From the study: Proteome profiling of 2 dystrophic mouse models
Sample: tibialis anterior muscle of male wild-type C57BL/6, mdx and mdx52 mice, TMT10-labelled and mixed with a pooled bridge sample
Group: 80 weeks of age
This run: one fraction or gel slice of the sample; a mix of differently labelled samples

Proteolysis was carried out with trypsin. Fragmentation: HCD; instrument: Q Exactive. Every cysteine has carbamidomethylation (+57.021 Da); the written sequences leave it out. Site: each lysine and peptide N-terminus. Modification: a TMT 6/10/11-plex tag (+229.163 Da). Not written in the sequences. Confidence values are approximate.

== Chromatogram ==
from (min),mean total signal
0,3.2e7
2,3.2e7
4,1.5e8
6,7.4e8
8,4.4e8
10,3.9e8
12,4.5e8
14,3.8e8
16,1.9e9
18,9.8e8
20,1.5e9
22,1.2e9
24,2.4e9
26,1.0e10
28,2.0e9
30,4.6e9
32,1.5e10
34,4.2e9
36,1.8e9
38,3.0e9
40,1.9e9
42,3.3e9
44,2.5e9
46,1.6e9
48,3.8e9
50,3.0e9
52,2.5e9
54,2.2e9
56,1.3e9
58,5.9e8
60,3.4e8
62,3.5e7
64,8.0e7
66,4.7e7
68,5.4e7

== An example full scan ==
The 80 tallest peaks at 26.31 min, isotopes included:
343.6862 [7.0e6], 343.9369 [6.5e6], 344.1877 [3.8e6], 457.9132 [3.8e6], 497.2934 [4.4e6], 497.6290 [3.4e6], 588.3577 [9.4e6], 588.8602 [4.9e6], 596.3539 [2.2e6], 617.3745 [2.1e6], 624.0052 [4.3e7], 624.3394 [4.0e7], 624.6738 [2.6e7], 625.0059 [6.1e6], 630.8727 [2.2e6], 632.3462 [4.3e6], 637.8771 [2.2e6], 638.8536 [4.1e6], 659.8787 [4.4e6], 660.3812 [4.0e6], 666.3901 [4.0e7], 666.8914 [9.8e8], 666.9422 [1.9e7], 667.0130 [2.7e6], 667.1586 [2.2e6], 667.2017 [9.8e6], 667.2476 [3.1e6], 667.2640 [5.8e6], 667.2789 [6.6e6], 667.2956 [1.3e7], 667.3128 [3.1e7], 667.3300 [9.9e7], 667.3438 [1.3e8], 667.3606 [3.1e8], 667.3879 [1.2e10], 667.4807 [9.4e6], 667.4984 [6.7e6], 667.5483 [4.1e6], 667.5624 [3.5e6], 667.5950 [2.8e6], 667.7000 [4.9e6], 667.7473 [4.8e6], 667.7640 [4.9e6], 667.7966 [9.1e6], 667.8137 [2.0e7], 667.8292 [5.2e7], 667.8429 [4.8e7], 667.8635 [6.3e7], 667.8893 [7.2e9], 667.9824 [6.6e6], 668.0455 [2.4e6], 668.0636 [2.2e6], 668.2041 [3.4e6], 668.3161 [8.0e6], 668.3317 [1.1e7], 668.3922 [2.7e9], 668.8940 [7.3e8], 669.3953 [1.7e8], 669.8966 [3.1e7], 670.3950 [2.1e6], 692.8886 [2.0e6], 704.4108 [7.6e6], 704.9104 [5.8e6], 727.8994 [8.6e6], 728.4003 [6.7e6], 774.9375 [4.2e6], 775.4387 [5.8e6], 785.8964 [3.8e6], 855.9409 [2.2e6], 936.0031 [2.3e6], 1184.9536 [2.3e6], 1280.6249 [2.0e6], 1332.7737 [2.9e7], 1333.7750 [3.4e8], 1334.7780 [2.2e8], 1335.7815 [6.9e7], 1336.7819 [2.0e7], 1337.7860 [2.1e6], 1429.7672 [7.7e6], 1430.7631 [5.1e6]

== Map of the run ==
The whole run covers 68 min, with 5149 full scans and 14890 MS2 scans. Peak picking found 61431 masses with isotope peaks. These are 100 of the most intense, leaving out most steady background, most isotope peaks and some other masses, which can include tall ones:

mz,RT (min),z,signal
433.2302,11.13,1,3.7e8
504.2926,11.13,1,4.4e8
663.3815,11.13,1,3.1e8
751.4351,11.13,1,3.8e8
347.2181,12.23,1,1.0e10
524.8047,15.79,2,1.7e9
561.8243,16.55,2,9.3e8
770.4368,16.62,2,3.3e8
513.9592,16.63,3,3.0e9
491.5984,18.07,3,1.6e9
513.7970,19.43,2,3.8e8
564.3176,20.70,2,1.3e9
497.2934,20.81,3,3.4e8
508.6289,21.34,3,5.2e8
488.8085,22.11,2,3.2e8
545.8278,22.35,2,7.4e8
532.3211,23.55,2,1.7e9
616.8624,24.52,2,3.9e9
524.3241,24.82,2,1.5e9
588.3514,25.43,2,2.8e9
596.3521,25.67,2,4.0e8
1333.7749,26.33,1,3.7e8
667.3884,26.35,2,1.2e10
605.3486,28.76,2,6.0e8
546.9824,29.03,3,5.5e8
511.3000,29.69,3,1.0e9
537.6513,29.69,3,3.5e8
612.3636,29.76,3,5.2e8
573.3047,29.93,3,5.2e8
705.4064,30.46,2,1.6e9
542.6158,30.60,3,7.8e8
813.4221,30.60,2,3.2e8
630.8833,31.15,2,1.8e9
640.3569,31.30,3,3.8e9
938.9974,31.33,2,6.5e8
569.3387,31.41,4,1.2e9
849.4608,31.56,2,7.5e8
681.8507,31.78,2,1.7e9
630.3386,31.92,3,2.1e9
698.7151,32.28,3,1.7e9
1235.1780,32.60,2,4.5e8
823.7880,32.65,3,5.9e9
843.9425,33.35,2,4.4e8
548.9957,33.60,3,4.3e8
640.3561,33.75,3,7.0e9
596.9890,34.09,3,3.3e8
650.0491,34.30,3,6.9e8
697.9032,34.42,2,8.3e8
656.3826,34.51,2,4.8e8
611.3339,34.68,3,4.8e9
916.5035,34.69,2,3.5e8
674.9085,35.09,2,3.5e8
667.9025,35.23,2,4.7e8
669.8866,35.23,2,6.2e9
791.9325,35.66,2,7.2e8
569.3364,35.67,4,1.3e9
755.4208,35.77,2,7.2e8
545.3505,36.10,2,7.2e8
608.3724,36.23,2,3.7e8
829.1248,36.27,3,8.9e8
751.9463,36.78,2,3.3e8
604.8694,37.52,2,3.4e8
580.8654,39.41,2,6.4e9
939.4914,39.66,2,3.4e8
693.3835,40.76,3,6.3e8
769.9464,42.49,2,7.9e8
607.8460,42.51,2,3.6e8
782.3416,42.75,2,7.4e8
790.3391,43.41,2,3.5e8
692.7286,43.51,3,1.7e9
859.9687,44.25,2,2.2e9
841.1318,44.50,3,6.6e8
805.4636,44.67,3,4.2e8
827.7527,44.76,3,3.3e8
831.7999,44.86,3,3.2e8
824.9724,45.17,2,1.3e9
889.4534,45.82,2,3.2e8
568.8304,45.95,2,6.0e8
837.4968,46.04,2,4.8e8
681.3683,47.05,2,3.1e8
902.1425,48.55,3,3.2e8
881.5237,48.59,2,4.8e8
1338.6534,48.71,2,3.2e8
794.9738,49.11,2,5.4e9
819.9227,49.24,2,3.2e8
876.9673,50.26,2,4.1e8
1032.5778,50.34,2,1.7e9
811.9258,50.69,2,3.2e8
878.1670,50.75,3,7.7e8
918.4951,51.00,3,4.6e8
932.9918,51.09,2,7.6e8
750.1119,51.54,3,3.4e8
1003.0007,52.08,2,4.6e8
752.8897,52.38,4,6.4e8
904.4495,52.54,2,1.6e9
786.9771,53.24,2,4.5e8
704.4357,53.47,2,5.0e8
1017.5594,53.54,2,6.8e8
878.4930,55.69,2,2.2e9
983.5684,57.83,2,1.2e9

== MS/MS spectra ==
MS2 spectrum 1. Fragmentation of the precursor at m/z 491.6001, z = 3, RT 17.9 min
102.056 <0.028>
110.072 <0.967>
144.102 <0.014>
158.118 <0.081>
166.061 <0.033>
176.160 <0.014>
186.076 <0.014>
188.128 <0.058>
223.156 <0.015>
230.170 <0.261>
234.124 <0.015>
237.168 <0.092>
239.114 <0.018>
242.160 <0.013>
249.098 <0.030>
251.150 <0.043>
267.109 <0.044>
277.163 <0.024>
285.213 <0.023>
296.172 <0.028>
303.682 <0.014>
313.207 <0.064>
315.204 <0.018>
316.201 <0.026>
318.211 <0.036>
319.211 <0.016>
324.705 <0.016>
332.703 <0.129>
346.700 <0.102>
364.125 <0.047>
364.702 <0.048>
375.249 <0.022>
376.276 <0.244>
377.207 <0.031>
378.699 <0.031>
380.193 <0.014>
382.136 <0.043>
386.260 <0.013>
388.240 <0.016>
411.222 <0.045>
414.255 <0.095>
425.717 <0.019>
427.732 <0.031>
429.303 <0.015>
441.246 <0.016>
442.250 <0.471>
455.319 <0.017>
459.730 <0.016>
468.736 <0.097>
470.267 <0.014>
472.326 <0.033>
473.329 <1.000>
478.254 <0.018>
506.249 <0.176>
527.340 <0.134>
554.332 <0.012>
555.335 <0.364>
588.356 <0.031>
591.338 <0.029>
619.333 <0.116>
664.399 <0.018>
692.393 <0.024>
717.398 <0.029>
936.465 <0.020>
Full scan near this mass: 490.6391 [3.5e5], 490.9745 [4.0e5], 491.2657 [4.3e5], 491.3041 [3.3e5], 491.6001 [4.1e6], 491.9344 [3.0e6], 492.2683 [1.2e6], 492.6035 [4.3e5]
Peptide matches:
  M[Oxidation]EIHEDPK | very strong, 99%
Source protein: Myosin-binding protein C, fast-type (Mybpc2, Q5XKE0)
Fragment matches: 473.329 y2; 110.072 imm. H; 442.250 b2-64; 555.335 b3-64; 230.170 tag ion; 376.276 y1; 506.249 b2; 619.333 b3; 237.168 y2^2; 364.125 internal HED-18; 267.109 internal HE; 382.136 internal HED; 251.150 internal IH; 427.732 y5^2; 588.356 y3; 378.699 b4^2; 377.207 b1; 249.098 internal HE-18; 717.398 y4; 591.338 a3; 102.056 imm. E; 692.393 b4-64; 936.465 b6-64; 239.114 internal HE-28; 478.254 a2; 455.319 y2-18; 223.156 internal IH-28; 470.267 precursor-64^3; 380.193 internal EIH

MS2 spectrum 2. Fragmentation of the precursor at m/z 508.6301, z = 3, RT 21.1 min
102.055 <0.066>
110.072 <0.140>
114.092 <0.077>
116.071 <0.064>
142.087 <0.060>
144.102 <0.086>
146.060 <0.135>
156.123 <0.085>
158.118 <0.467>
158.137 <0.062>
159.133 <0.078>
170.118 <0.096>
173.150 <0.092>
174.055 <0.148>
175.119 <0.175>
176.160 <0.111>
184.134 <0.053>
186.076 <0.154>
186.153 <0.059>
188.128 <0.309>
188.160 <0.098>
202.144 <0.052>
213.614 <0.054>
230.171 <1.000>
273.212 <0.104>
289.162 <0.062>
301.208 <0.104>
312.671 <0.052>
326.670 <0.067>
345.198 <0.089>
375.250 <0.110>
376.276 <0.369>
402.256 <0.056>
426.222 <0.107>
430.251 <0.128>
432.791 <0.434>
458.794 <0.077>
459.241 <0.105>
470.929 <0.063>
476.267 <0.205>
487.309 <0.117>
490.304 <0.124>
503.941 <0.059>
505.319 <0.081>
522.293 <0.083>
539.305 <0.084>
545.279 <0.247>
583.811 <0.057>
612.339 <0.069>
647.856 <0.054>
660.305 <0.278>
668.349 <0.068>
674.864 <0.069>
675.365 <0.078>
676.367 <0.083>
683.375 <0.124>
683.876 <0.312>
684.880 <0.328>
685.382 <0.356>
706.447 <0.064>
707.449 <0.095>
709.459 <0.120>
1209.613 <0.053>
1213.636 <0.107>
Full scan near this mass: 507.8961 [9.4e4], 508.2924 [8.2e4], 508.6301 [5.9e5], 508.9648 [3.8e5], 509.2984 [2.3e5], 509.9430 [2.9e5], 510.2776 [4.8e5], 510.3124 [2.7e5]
Peptide matches:
  AEDDMKK | strong, 95%
Source protein: Troponin T, fast skeletal muscle (Tnnt3, Q9QZ47)
Fragment matches: 230.171 tag ion; 432.791 y3^2; 376.276 y1; 660.305 b4; 545.279 b3; 430.251 b2; 490.304 y4^2; 273.212 a1; 301.208 b1; 539.305 y5-17^2; 612.339 y6^2; 102.055 imm. E; 402.256 a2

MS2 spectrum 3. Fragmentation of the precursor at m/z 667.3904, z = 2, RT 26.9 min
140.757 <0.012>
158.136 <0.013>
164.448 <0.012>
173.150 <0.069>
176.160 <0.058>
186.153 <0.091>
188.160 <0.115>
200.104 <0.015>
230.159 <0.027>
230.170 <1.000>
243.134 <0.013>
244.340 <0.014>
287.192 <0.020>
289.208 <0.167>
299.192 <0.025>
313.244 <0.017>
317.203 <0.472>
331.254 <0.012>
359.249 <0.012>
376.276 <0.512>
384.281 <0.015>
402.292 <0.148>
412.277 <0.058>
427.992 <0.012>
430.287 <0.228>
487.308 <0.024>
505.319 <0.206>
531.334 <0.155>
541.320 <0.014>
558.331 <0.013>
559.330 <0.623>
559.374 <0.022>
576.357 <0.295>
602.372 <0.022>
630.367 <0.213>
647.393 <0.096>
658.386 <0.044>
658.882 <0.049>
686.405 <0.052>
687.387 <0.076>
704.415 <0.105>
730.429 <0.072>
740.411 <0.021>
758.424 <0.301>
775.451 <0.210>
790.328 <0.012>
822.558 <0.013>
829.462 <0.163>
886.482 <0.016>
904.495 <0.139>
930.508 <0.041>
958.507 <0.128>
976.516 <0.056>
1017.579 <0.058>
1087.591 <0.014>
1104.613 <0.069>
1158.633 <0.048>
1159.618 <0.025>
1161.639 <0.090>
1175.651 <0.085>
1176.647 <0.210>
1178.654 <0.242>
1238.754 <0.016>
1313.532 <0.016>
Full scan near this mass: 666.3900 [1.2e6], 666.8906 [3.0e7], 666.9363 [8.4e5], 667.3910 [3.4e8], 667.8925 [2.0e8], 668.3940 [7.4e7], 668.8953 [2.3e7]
Peptide matches:
  SLEAQAEK | very strong, 99%
Source protein: Tropomyosin alpha-1 chain (Tpm1, P58771) (or a close relative)
Fragment matches: 230.170 tag ion; 559.330 b3; 376.276 y1; 317.203 b1; 758.424 b5; 576.357 y3; 430.287 b2; 630.367 b4; 775.451 y5; 505.319 y2; 289.208 a1; 829.462 b6; 531.334 a3; 402.292 a2; 904.495 y6; 958.507 b7; 704.415 y4; 687.387 y4-17; 730.429 a5; 1017.579 y7; 412.277 b2-18; 686.405 y4-18; 658.882 precursor-17^2; 658.386 precursor-18^2; 930.508 a7; 487.308 y2-18; 602.372 a4; 740.411 b5-18; 886.482 y6-18; 200.104 internal AQ; 541.320 b3-18; 243.134 internal LE; 359.249 y1-17

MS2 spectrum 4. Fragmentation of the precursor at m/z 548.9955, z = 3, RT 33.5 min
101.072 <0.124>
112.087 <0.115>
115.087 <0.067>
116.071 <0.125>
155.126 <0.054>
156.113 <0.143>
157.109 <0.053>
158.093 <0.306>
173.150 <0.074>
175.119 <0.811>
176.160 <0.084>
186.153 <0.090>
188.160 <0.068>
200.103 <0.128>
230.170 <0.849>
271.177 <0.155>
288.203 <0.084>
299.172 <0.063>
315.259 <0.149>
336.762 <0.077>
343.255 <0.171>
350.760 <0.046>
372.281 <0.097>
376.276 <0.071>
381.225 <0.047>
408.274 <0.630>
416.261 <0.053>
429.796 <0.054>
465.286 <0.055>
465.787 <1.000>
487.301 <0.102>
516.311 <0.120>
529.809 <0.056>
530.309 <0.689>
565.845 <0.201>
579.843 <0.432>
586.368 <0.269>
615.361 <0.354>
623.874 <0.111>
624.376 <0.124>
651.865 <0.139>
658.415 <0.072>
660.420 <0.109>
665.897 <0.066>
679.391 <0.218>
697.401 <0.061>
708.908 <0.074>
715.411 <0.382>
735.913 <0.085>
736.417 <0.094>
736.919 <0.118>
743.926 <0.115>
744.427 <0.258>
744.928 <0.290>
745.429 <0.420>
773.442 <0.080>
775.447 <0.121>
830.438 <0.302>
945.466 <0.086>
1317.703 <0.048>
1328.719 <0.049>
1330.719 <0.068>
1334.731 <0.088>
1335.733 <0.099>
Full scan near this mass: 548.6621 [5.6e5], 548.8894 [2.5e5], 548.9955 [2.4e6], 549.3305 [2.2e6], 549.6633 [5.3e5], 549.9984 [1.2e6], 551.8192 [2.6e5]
Peptide matches:
  LKDDEVAQLR | very strong, 99%
Source protein: L-lactate dehydrogenase B chain (Ldhb, P16125)
Fragment matches: 465.787 b4^2; 230.170 tag ion; 175.119 y1; 530.309 b5^2; 408.274 b3^2; 579.843 b6^2; 715.411 y6; 615.361 b7^2; 158.093 y1-17; 830.438 y7; 586.368 y5; 679.391 b8^2; 343.255 b1; 271.177 y2-17; 315.259 a1; 651.865 y9^2; 200.103 internal AQ; 101.072 imm. Q; 112.087 imm. R-17; 487.301 y4; 945.466 y8; 288.203 y2; 299.172 internal VAQ; 697.401 y6-18; 157.109 y1-18; 416.261 y3; 350.760 b2^2

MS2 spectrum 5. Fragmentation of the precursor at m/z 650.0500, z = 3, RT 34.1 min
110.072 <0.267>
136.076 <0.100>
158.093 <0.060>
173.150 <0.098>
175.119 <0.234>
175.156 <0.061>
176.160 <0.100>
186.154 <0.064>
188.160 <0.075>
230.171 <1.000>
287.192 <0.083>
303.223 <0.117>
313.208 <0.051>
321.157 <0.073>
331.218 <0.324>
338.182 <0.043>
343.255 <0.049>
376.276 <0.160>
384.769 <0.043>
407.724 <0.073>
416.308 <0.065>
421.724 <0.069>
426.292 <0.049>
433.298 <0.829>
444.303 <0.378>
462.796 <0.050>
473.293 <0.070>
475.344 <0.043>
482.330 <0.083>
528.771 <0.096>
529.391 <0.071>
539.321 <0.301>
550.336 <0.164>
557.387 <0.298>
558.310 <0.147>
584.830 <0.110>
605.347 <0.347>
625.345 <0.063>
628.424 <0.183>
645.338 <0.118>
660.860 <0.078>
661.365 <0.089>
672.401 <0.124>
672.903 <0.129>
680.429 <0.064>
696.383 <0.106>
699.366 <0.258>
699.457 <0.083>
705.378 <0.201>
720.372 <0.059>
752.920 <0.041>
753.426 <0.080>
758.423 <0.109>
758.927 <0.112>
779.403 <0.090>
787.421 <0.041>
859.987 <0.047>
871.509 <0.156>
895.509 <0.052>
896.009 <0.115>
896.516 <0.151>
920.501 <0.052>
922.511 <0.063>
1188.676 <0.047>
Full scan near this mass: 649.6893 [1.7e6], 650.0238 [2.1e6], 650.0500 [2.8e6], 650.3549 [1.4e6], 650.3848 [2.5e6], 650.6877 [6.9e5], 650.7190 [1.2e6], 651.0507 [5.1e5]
Peptide matches:
  TLLAAGDKDGDGK | very strong, 99%
Source protein: Parvalbumin alpha (Pvalb, P32848)
Fragment matches: 230.171 tag ion; 433.298 y2; 444.303 b2; 605.347 y4; 331.218 b1; 539.321 y6^2; 557.387 b3; 628.424 b4; 376.276 y1; 871.509 b7; 672.903 b9^2 isotope; 672.401 b9^2; 645.338 internal GDKD; 303.223 a1; 758.927 b11^2 isotope; 758.423 b11^2; 696.383 y10^2; 661.365 y9^2 isotope; 699.457 b5; 660.860 y9^2; 529.391 a3; 473.293 internal DK; 416.308 a2; 625.345 y8^2; 720.372 y5; 426.292 b2-18; 752.920 y11^2

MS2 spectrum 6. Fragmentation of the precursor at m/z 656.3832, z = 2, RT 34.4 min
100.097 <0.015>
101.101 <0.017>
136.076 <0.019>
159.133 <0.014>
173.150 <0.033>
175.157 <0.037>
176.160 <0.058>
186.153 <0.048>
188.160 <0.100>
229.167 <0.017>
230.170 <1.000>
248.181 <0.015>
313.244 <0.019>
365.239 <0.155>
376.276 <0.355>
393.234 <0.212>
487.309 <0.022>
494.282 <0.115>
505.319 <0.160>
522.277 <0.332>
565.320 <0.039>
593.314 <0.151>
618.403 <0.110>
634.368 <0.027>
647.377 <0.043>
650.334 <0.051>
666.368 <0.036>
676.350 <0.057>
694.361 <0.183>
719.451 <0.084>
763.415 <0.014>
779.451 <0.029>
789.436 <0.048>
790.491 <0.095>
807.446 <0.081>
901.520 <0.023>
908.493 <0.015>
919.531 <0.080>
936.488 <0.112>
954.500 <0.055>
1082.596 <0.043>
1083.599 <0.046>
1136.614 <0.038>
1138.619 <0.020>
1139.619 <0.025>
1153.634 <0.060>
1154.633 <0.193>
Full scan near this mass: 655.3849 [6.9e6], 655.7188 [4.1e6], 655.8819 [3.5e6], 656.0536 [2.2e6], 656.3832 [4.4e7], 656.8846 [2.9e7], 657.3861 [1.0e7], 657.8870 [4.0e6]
Peptide matches:
  YEATLEK | very strong, 99%
Source protein: Albumin (Alb, P07724)
Fragment matches: 230.170 tag ion; 376.276 y1; 522.277 b2; 393.234 b1; 694.361 b4; 505.319 y2; 365.239 a1; 593.314 b3; 494.282 a2; 936.488 b6; 618.403 y3; 790.491 y5; 719.451 y4; 807.446 b5; 919.531 y6; 676.350 b4-18; 789.436 b5-18; 647.377 precursor-18^2; 565.320 a3; 666.368 a4; 779.451 a5; 901.520 y6-18; 487.309 y2-18; 136.076 imm. Y; 908.493 a6

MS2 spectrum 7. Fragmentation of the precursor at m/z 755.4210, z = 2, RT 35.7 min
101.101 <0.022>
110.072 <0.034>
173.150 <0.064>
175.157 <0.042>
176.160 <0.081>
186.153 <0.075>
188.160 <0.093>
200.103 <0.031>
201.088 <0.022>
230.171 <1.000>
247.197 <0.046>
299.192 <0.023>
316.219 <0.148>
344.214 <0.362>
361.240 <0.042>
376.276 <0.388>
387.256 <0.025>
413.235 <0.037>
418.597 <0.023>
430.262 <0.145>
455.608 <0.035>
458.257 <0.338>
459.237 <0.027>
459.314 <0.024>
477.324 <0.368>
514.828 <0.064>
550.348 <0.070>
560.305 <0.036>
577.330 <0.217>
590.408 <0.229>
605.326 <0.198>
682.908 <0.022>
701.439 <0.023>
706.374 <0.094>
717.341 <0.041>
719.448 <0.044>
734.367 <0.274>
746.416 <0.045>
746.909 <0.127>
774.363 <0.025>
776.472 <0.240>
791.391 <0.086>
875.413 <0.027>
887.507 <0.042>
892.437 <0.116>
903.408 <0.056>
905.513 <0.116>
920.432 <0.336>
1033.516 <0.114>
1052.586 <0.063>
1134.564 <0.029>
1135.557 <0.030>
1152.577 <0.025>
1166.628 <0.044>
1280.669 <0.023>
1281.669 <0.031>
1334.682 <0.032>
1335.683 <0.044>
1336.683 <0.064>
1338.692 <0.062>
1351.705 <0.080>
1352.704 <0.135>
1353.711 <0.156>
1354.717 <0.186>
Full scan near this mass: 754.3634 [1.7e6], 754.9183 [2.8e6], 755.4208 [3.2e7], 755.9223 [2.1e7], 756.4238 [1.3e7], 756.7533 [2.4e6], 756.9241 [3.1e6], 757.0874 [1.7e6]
Peptide matches:
  NNFEGEITK | very strong, 99%
Source protein: Protein disulfide-isomerase (P4hb, P09103)
Fragment matches: 230.171 tag ion; 376.276 y1; 477.324 y2; 344.214 b1; 458.257 b2; 920.432 b6; 734.367 b4; 776.472 y5; 590.408 y3; 577.330 a3; 605.326 b3; 316.219 a1; 430.262 a2; 746.909 precursor-17^2; 905.513 y6; 892.437 a6; 1033.516 b7; 706.374 a4; 791.391 b5; 1052.586 y7; 903.408 b6-17; 746.416 precursor-18^2; 1166.628 y8; 719.448 y4; 887.507 y6-18; 717.341 b4-17; 1134.564 b8; 774.363 b5-17; 459.314 y2-18; 701.439 y4-18

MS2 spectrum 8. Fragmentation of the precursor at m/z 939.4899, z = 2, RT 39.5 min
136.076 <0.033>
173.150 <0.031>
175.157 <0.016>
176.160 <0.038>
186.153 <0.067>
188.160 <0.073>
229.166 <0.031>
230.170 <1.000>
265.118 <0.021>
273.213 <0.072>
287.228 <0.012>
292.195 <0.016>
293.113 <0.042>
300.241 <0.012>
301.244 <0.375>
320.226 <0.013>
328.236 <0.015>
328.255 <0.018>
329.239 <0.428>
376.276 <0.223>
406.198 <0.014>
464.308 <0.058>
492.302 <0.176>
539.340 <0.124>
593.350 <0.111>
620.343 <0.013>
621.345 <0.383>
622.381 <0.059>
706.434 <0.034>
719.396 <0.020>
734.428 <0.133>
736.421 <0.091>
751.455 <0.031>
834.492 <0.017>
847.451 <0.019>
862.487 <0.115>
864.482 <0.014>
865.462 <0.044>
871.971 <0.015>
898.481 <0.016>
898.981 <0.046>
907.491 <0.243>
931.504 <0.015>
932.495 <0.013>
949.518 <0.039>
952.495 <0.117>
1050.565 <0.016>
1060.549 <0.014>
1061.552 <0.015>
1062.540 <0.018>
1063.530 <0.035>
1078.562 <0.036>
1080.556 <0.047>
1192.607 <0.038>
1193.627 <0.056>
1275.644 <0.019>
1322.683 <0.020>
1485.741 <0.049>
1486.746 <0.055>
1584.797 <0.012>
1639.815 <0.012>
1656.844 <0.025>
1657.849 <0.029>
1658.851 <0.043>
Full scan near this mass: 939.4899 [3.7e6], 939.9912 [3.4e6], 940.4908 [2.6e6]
Peptide matches:
  VYELQSENM[Oxidation]YK | very strong, 99%
Source protein: Nebulin (Neb, A0A571BF58)
Fragment matches: 230.170 tag ion; 329.239 b1; 621.345 b3; 301.244 a1; 907.491 precursor-64^2; 376.276 y1; 492.302 b2; 734.428 b4; 539.340 y2; 952.495 y6-64; 862.487 b5; 593.350 a3; 736.421 y4-64; 464.308 a2; 1486.746 y10-64 isotope; 1485.741 y10-64; 1080.556 y7-64; 865.462 y5-64; 293.113 internal YE; 949.518 b6; 1192.607 b8; 1078.562 b7; 706.434 a4; 136.076 imm. Y; 265.118 internal YE-28; 1322.683 y9-64; 1275.644 b9-64; 834.492 a5; 1050.565 a7; 931.504 b6-18; 1061.552 b7-18 isotope; 406.198 internal YEL; 1060.549 b7-18; 932.495 b6-17

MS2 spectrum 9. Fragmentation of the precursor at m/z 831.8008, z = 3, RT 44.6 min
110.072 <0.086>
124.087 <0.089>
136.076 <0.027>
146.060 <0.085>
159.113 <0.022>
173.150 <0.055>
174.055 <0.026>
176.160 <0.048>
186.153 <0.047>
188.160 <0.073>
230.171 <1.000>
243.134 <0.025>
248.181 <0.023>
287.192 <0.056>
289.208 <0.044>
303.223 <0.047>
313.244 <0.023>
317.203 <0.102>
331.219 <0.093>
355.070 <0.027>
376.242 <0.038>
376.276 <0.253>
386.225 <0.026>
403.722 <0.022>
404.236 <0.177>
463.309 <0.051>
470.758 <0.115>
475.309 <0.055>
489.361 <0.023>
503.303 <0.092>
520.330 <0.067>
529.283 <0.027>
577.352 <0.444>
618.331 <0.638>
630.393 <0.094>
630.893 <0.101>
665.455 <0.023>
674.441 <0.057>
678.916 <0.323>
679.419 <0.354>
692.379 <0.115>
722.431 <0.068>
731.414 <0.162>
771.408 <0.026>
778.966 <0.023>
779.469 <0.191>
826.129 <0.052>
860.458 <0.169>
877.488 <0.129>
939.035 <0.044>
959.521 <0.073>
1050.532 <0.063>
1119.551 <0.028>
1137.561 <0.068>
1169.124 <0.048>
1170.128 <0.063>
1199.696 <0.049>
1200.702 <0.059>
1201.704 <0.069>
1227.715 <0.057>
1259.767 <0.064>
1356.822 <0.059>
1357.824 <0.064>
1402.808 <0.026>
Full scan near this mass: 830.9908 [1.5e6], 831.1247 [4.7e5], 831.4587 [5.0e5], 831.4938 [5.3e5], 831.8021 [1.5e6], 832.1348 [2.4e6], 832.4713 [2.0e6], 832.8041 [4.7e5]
Peptide matches:
  SSVDLEW[Trp->Kynurenin]SPPLKDGGSK | strong, 90%
Source protein: Titin (Ttn, A2ASS6)
Fragment matches: 230.171 tag ion; 618.331 b4; 577.352 y4; 679.419 y9^2 isotope; 678.916 y9^2; 376.276 y1; 404.236 b2; 860.458 b6; 731.414 b5; 692.379 y5; 317.203 b1; 630.893 y8^2 isotope; 630.393 y8^2; 503.303 b3; 1137.561 b8; 722.431 y10^2; 520.330 y3; 1357.824 y9 isotope; 1259.767 y8; 1050.532 b7; 1356.822 y9; 475.309 a3; 826.129 precursor-17^3; 463.309 y2; 289.208 a1; 376.242 a2; 1119.551 b8-18; 386.225 b2-18; 243.134 internal LE; 665.455 internal PPLK

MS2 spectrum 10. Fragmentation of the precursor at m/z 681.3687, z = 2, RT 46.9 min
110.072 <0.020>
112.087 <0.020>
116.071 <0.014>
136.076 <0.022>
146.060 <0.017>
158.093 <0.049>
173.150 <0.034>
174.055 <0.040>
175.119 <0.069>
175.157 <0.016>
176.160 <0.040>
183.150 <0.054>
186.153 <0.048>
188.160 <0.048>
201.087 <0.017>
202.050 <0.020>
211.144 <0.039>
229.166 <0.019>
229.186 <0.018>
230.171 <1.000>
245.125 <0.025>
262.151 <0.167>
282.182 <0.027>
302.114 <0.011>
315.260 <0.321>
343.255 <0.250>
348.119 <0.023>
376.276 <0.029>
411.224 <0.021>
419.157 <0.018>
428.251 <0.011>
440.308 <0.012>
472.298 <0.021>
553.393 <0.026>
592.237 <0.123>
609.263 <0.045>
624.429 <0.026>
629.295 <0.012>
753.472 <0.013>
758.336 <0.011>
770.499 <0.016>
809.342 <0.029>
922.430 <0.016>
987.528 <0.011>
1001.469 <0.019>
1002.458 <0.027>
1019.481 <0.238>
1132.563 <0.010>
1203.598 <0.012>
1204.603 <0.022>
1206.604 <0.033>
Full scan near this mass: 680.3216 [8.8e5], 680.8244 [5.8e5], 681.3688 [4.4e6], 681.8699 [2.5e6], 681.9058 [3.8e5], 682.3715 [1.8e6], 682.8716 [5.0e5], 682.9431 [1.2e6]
Peptide matches:
  IPLAEW[Dioxidation]ESR | strong, 90%
Source protein: Cytochrome b-c1 complex subunit 1, mitochondrial (Uqcrc1, Q9CZ13)
Fragment matches: 230.171 tag ion; 315.260 a1; 343.255 b1; 1019.481 y8; 262.151 y2; 592.237 y4-17; 175.119 y1; 183.150 internal PL-28; 158.093 y1-17; 609.263 y4; 211.144 internal PL; 809.342 y6; 282.182 internal PLA; 1002.458 y8-17; 624.429 b4; 553.393 b3; 245.125 y2-17; 348.119 internal EW[Dioxidation]; 411.224 internal PLAE; 112.087 imm. R-17; 1001.469 y8-18; 419.157 internal AEW[Dioxidation]; 201.087 internal AE; 922.430 y7; 753.472 b5; 629.295 internal PLAEW[Dioxidation]; 440.308 b2; 758.336 internal PLAEW[Dioxidation]E

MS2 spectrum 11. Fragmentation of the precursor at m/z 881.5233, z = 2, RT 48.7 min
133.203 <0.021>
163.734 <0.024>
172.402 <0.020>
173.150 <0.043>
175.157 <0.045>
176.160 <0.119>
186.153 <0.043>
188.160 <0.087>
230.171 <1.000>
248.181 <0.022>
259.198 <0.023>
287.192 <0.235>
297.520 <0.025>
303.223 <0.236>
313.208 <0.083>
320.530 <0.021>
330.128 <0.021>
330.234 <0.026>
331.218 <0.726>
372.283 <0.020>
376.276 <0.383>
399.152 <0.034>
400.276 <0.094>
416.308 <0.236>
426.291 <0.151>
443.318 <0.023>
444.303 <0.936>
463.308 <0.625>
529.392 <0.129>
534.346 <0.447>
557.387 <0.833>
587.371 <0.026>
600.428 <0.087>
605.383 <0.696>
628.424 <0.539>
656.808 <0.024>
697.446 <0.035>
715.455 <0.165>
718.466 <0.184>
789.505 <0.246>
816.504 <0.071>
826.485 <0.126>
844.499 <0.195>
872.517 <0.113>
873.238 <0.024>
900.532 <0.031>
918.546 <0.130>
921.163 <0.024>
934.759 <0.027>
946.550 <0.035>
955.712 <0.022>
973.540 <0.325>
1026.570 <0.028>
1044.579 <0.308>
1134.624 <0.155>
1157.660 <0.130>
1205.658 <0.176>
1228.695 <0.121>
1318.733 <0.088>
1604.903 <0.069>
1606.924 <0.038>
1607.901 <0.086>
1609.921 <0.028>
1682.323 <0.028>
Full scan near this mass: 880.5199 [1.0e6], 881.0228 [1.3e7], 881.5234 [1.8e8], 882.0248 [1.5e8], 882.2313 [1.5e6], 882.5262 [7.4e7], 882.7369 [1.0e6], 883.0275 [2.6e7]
Peptide matches:
  TLLASEEAIAASK | very strong, 99%
Source protein: Myomesin-1 (Myom1, Q62234)
Fragment matches: 230.171 tag ion; 444.303 b2; 557.387 b3; 331.218 b1; 605.383 y4; 463.308 y2; 628.424 b4; 534.346 y3; 376.276 y1; 973.540 b7; 1044.579 b8; 789.505 y6; 303.223 a1; 416.308 a2; 844.499 b6; 718.466 y5; 1205.658 y10; 715.455 b5; 1134.624 y9; 426.291 b2-18; 1157.660 b9; 918.546 y7; 529.392 a3; 826.485 b6-18; 1228.695 b10; 872.517 precursor-18^2; 1318.733 y11; 600.428 a4; 816.504 a6; 697.446 b5-18; 900.532 y7-18; 1026.570 b8-18; 587.371 y4-18; 330.128 internal EEA

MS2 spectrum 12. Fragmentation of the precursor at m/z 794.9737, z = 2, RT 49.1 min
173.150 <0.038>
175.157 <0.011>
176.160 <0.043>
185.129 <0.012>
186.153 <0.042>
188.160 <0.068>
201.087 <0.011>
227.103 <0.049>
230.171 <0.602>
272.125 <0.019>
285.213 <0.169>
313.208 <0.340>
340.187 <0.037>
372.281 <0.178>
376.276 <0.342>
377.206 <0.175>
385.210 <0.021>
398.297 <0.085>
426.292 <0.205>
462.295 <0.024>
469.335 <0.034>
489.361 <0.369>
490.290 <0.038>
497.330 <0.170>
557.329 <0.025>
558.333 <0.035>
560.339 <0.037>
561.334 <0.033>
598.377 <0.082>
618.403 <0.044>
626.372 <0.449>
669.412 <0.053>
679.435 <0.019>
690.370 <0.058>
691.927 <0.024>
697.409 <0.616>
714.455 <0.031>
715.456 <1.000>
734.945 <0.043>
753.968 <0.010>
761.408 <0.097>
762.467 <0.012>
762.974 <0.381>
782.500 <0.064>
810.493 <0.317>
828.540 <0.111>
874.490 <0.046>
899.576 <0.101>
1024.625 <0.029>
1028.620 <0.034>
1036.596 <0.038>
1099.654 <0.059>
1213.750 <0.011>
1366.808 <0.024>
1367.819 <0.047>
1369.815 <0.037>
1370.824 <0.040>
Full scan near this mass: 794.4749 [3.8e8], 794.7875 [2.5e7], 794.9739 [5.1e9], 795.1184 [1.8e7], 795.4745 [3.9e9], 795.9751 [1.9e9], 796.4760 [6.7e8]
Peptide matches:
  M[Oxidation]IAEAIPELK | very strong, 99%
Source protein: Malate dehydrogenase, mitochondrial (Mdh2, P08249)
Fragment matches: 715.456 y4; 697.409 b5-64; 230.171 tag ion; 626.372 b4-64; 762.974 precursor-64^2; 489.361 y2; 376.276 y1; 810.493 b6-64; 426.292 b2-64; 377.206 b1; 497.330 b3-64; 828.540 y5; 899.576 y6; 761.408 b5; 1099.654 y8; 690.370 b4; 874.490 b6; 618.403 y3; 490.290 b2; 340.187 internal IPE; 1028.620 y7; 462.295 a2; 385.210 internal IAEA; 272.125 internal AEA

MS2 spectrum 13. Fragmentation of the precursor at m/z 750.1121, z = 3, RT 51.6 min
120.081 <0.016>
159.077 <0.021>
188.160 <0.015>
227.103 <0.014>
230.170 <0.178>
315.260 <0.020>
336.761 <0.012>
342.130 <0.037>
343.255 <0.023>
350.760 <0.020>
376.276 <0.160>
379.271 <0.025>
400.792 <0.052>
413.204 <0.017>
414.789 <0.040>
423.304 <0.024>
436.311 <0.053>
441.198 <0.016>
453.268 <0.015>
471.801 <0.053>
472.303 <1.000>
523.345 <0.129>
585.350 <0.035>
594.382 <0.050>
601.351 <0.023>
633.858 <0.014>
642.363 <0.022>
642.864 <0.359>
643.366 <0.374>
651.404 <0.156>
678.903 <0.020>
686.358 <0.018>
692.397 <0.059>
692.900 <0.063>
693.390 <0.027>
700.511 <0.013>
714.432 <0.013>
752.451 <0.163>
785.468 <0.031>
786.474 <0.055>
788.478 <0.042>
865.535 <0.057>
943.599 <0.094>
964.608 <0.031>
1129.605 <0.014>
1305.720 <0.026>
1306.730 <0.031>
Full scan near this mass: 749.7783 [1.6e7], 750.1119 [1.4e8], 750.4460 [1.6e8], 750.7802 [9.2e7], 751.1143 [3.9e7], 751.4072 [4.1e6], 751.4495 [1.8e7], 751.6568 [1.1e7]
Peptide matches:
  LKGADPEDVITGAFK | very strong, 99%
Source protein: Myosin regulatory light chain 11 (Myl11, P97457)
Fragment matches: 472.303 b5^2; 643.366 b8^2 isotope; 642.864 b8^2; 230.170 tag ion; 752.451 y5; 376.276 y1; 651.404 y4; 523.345 y2; 943.599 b5; 692.900 b9^2 isotope; 692.397 b9^2; 865.535 y6; 594.382 y3; 414.789 b4^2; 342.130 internal DPE; 585.350 b7^2; 964.608 y7; 1306.730 y10 isotope; 1305.720 y10; 379.271 b3^2; 343.255 b1; 601.351 internal KGAD; 159.077 internal TG; 315.260 a1; 350.760 b2^2; 441.198 internal PEDV; 120.081 imm. F; 227.103 internal PE; 633.858 b8-18^2; 700.511 b2

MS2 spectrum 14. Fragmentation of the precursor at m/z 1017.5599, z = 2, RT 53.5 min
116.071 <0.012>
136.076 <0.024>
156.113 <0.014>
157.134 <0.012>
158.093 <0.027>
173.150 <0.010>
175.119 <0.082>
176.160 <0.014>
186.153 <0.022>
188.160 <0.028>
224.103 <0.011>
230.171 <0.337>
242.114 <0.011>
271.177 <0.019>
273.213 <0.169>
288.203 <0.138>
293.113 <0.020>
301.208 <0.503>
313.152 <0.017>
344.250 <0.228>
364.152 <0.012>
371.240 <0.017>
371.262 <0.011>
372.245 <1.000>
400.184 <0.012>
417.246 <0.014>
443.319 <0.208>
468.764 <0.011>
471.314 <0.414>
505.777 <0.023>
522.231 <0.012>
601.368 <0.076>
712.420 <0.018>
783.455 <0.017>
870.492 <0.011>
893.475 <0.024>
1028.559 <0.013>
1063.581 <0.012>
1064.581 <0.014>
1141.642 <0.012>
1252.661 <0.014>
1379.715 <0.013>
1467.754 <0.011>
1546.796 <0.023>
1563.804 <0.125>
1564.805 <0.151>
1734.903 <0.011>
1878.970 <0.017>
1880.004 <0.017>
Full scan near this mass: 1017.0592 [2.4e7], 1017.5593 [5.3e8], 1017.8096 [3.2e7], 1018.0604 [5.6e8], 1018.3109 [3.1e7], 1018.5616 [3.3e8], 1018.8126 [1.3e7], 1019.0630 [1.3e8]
Peptide matches:
  AAVPSGASTGIYEALELR | very strong, 99%
Source protein: Beta-enolase (Eno3, P21550) (or a close relative)
Fragment matches: 372.245 b2; 301.208 b1; 471.314 b3; 230.171 tag ion; 344.250 a2; 443.319 a3; 273.213 a1; 1564.805 y15 isotope; 288.203 y2; 1563.804 y15; 175.119 y1; 601.368 y5; 158.093 y1-17; 136.076 imm. Y; 893.475 y7; 293.113 internal YE; 271.177 y2-17; 712.420 b6; 783.455 b7; 313.152 internal PSGA; 417.246 y3; 1064.581 y9 isotope; 1028.559 b10; 1379.715 y13; 1063.581 y9; 364.152 internal YEA; 1141.642 b11; 400.184 internal PSGAS; 242.114 internal PSG; 870.492 b8; 224.103 internal PSG-18

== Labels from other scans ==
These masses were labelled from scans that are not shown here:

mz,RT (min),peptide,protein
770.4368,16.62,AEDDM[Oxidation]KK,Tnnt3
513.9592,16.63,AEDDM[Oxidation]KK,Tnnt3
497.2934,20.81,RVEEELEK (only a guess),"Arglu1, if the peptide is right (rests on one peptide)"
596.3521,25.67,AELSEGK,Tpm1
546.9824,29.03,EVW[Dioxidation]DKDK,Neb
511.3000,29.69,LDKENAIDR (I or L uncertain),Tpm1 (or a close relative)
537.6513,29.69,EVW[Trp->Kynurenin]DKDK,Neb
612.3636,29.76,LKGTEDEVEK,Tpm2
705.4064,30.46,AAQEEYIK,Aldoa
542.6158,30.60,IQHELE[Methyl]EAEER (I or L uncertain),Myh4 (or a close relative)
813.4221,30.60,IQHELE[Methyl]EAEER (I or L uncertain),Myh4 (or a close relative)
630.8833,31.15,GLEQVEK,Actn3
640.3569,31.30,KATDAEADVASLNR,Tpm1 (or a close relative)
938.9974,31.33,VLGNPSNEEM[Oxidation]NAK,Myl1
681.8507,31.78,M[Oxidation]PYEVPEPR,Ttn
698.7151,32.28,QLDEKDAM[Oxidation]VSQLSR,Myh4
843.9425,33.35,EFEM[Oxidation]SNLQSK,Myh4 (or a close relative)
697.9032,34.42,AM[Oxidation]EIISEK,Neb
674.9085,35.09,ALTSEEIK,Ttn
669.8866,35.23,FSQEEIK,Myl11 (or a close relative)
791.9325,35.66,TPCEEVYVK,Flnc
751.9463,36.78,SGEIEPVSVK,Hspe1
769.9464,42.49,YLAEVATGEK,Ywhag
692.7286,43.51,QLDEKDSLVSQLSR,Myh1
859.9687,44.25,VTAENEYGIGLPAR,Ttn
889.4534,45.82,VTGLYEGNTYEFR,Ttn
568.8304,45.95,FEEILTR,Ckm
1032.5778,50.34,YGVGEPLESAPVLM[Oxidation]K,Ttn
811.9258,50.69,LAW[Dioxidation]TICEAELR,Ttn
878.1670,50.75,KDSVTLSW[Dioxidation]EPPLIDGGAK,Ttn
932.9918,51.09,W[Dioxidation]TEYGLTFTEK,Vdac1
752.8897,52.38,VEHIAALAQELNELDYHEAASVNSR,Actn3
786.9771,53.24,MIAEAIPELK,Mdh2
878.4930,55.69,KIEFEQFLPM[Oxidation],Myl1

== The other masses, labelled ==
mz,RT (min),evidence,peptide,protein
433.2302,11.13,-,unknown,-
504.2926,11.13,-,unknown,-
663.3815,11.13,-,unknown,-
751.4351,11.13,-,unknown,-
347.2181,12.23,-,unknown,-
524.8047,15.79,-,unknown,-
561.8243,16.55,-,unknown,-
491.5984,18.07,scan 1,M[Oxidation]EIHEDPK,Mybpc2
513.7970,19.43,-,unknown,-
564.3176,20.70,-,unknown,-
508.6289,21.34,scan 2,AEDDMKK,Tnnt3
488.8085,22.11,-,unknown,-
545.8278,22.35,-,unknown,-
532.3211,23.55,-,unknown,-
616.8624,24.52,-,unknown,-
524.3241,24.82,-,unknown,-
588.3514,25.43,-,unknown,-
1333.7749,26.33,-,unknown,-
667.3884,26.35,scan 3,SLEAQAEK,Tpm1 (or a close relative)
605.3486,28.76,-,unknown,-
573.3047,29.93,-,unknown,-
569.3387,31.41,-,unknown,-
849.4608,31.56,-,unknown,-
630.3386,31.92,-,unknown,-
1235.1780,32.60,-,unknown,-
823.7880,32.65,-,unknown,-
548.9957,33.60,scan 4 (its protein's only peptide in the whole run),LKDDEVAQLR,Ldhb (rests on one peptide)
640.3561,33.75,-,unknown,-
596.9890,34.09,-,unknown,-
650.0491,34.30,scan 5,TLLAAGDKDGDGK,Pvalb
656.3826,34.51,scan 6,YEATLEK,Alb
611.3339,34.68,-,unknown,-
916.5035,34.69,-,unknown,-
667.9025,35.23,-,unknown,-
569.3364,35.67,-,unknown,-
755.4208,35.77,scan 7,NNFEGEITK,P4hb
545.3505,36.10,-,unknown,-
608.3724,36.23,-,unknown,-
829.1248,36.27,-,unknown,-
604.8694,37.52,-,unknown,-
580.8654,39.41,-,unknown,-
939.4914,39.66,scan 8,VYELQSENM[Oxidation]YK,Neb
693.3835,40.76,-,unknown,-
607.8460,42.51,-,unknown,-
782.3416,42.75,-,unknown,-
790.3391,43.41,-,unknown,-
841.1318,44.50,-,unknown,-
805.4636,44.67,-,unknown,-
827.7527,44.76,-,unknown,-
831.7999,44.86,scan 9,SSVDLEW[Trp->Kynurenin]SPPLKDGGSK,Ttn
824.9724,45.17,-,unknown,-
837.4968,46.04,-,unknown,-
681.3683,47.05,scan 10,IPLAEW[Dioxidation]ESR,Uqcrc1
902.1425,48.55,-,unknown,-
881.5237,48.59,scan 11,TLLASEEAIAASK,Myom1
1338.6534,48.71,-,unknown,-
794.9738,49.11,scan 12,M[Oxidation]IAEAIPELK,Mdh2
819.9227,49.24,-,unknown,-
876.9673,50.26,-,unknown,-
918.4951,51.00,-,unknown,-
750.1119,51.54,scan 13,LKGADPEDVITGAFK,Myl11
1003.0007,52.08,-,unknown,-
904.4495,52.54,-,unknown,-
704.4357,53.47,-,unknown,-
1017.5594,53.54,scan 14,AAVPSGASTGIYEALELR,Eno3 (or a close relative)
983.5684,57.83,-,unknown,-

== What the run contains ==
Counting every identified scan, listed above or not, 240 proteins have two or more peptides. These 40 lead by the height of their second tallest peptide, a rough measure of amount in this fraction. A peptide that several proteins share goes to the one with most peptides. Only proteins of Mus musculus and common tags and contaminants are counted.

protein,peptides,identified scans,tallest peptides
"Tropomyosin alpha-1 chain (Tpm1, P58771)",26,78,1.2e10 3.8e9 1.0e9
"Titin (Ttn, A2ASS6)",265,349,2.2e9 1.7e9 1.7e9
"Myosin-4 (Myh4, Q5SX39)",88,180,1.7e9 7.8e8 4.4e8
"Myosin light chain 1/3, skeletal muscle isoform (Myl1, P05977)",13,31,2.2e9 6.5e8 1.6e8
"Alpha-actinin-3 (Actn3, O88990)",24,38,1.8e9 6.4e8 2.3e8
"Nebulin (Neb, A0A571BF58)",74,101,8.3e8 5.5e8 3.4e8
"Myosin regulatory light chain 11 (Myl11, P97457)",16,39,6.2e9 3.4e8 1.5e8
"Myosin-1 (Myh1, Q5SX40)",25,40,1.7e9 3.0e8 1.2e8
"Filamin-C (Flnc, Q8VHX6)",8,9,7.2e8 2.8e8 8.7e7
"Actin, alpha skeletal muscle (Acta1, P68134)",17,28,3.6e8 2.7e8 1.4e8
"Creatine kinase M-type (Ckm, P07310)",11,22,6.0e8 2.7e8 2.1e7
"Sarcoplasmic/endoplasmic reticulum calcium ATPase 1 (Atp2a1, Q8R429)",26,37,2.1e8 1.7e8 1.3e8
"Myosin-binding protein C, fast-type (Mybpc2, Q5XKE0)",17,29,1.6e9 1.2e8 5.3e7
"Tropomyosin beta chain (Tpm2, P58774)",13,20,5.2e8 1.2e8 6.3e7
"Beta-enolase (Eno3, P21550)",10,17,6.8e8 1.2e8 4.1e7
"Fructose-bisphosphate aldolase A (Aldoa, P05064)",10,14,1.6e9 1.2e8 9.9e7
"Plectin (Plec, Q9QXS1)",24,27,1.4e8 1.1e8 5.4e7
"Protein disulfide-isomerase A3 (Pdia3, P27773)",2,2,2.3e8 9.1e7
"Obscurin (Obscn, A2AAJ9)",13,15,1.1e8 7.9e7 7.4e7
"Malate dehydrogenase, mitochondrial (Mdh2, P08249)",5,17,5.4e9 7.1e7 2.6e7
"ATP-dependent 6-phosphofructokinase, muscle type (Pfkm, P47857)",5,6,2.6e8 6.1e7 5.4e6
"Parvalbumin alpha (Pvalb, P32848)",10,18,6.9e8 5.2e7 3.9e7
"Glycogen phosphorylase, muscle form (Pygm, Q9WUB3)",24,32,1.1e8 5.1e7 4.9e7
"Albumin (Alb, P07724)",11,13,4.8e8 4.6e7 3.5e7
"Adenylate kinase isoenzyme 1 (Ak1, Q9R0Y5)",7,10,4.3e7 4.2e7 1.6e7
"NADH-ubiquinone oxidoreductase 75 kDa subunit, mitochondrial (Ndufs1, Q91VD9)",2,7,1.1e8 3.9e7
"Dihydrolipoyl dehydrogenase, mitochondrial (Dld, O08749)",3,3,8.5e7 3.8e7 6.0e6
"ATP synthase F(1) complex subunit alpha, mitochondrial (Atp5f1a, Q03265)",10,17,9.2e7 3.7e7 1.0e7
"Glycerol-3-phosphate dehydrogenase [NAD(+)], cytoplasmic (Gpd1, P13707)",5,5,9.0e7 3.5e7 2.8e6
"SUN domain-containing protein 2 (Sun2, Q8BJS4)",4,5,4.2e7 3.5e7 2.5e7
"Electron transfer flavoprotein subunit alpha, mitochondrial (Etfa, Q99LC5)",3,4,8.8e7 3.3e7 5.2e6
"Alpha-actinin-2 (Actn2, Q9JI91)",12,15,7.6e7 3.2e7 2.2e7
"Calsequestrin-1 (Casq1, O09165)",9,11,4.6e7 2.5e7 7.5e6
"Myosin-binding protein C, slow-type (Mybpc1, A0A571BEN1)",14,14,7.8e7 2.4e7 1.7e7
"Laminin subunit beta-2 (Lamb2, Q61292)",4,5,3.2e7 2.3e7 4.6e6
"Glyceraldehyde-3-phosphate dehydrogenase (Gapdh, P16858)",4,6,3.6e7 2.2e7 9.0e6
"Long-chain-fatty-acid--CoA ligase 1 (Acsl1, P41216)",4,4,2.6e8 2.2e7 5.6e6
"Aspartate aminotransferase, cytoplasmic (Got1, P05201)",5,5,3.7e7 2.0e7 5.5e6
"Myomesin 2 (Myom2, Q14BI5)",16,19,2.0e8 1.9e7 1.4e7
"Troponin T, fast skeletal muscle (Tnnt3, Q9QZ47)",7,14,3.0e9 1.9e7 1.8e7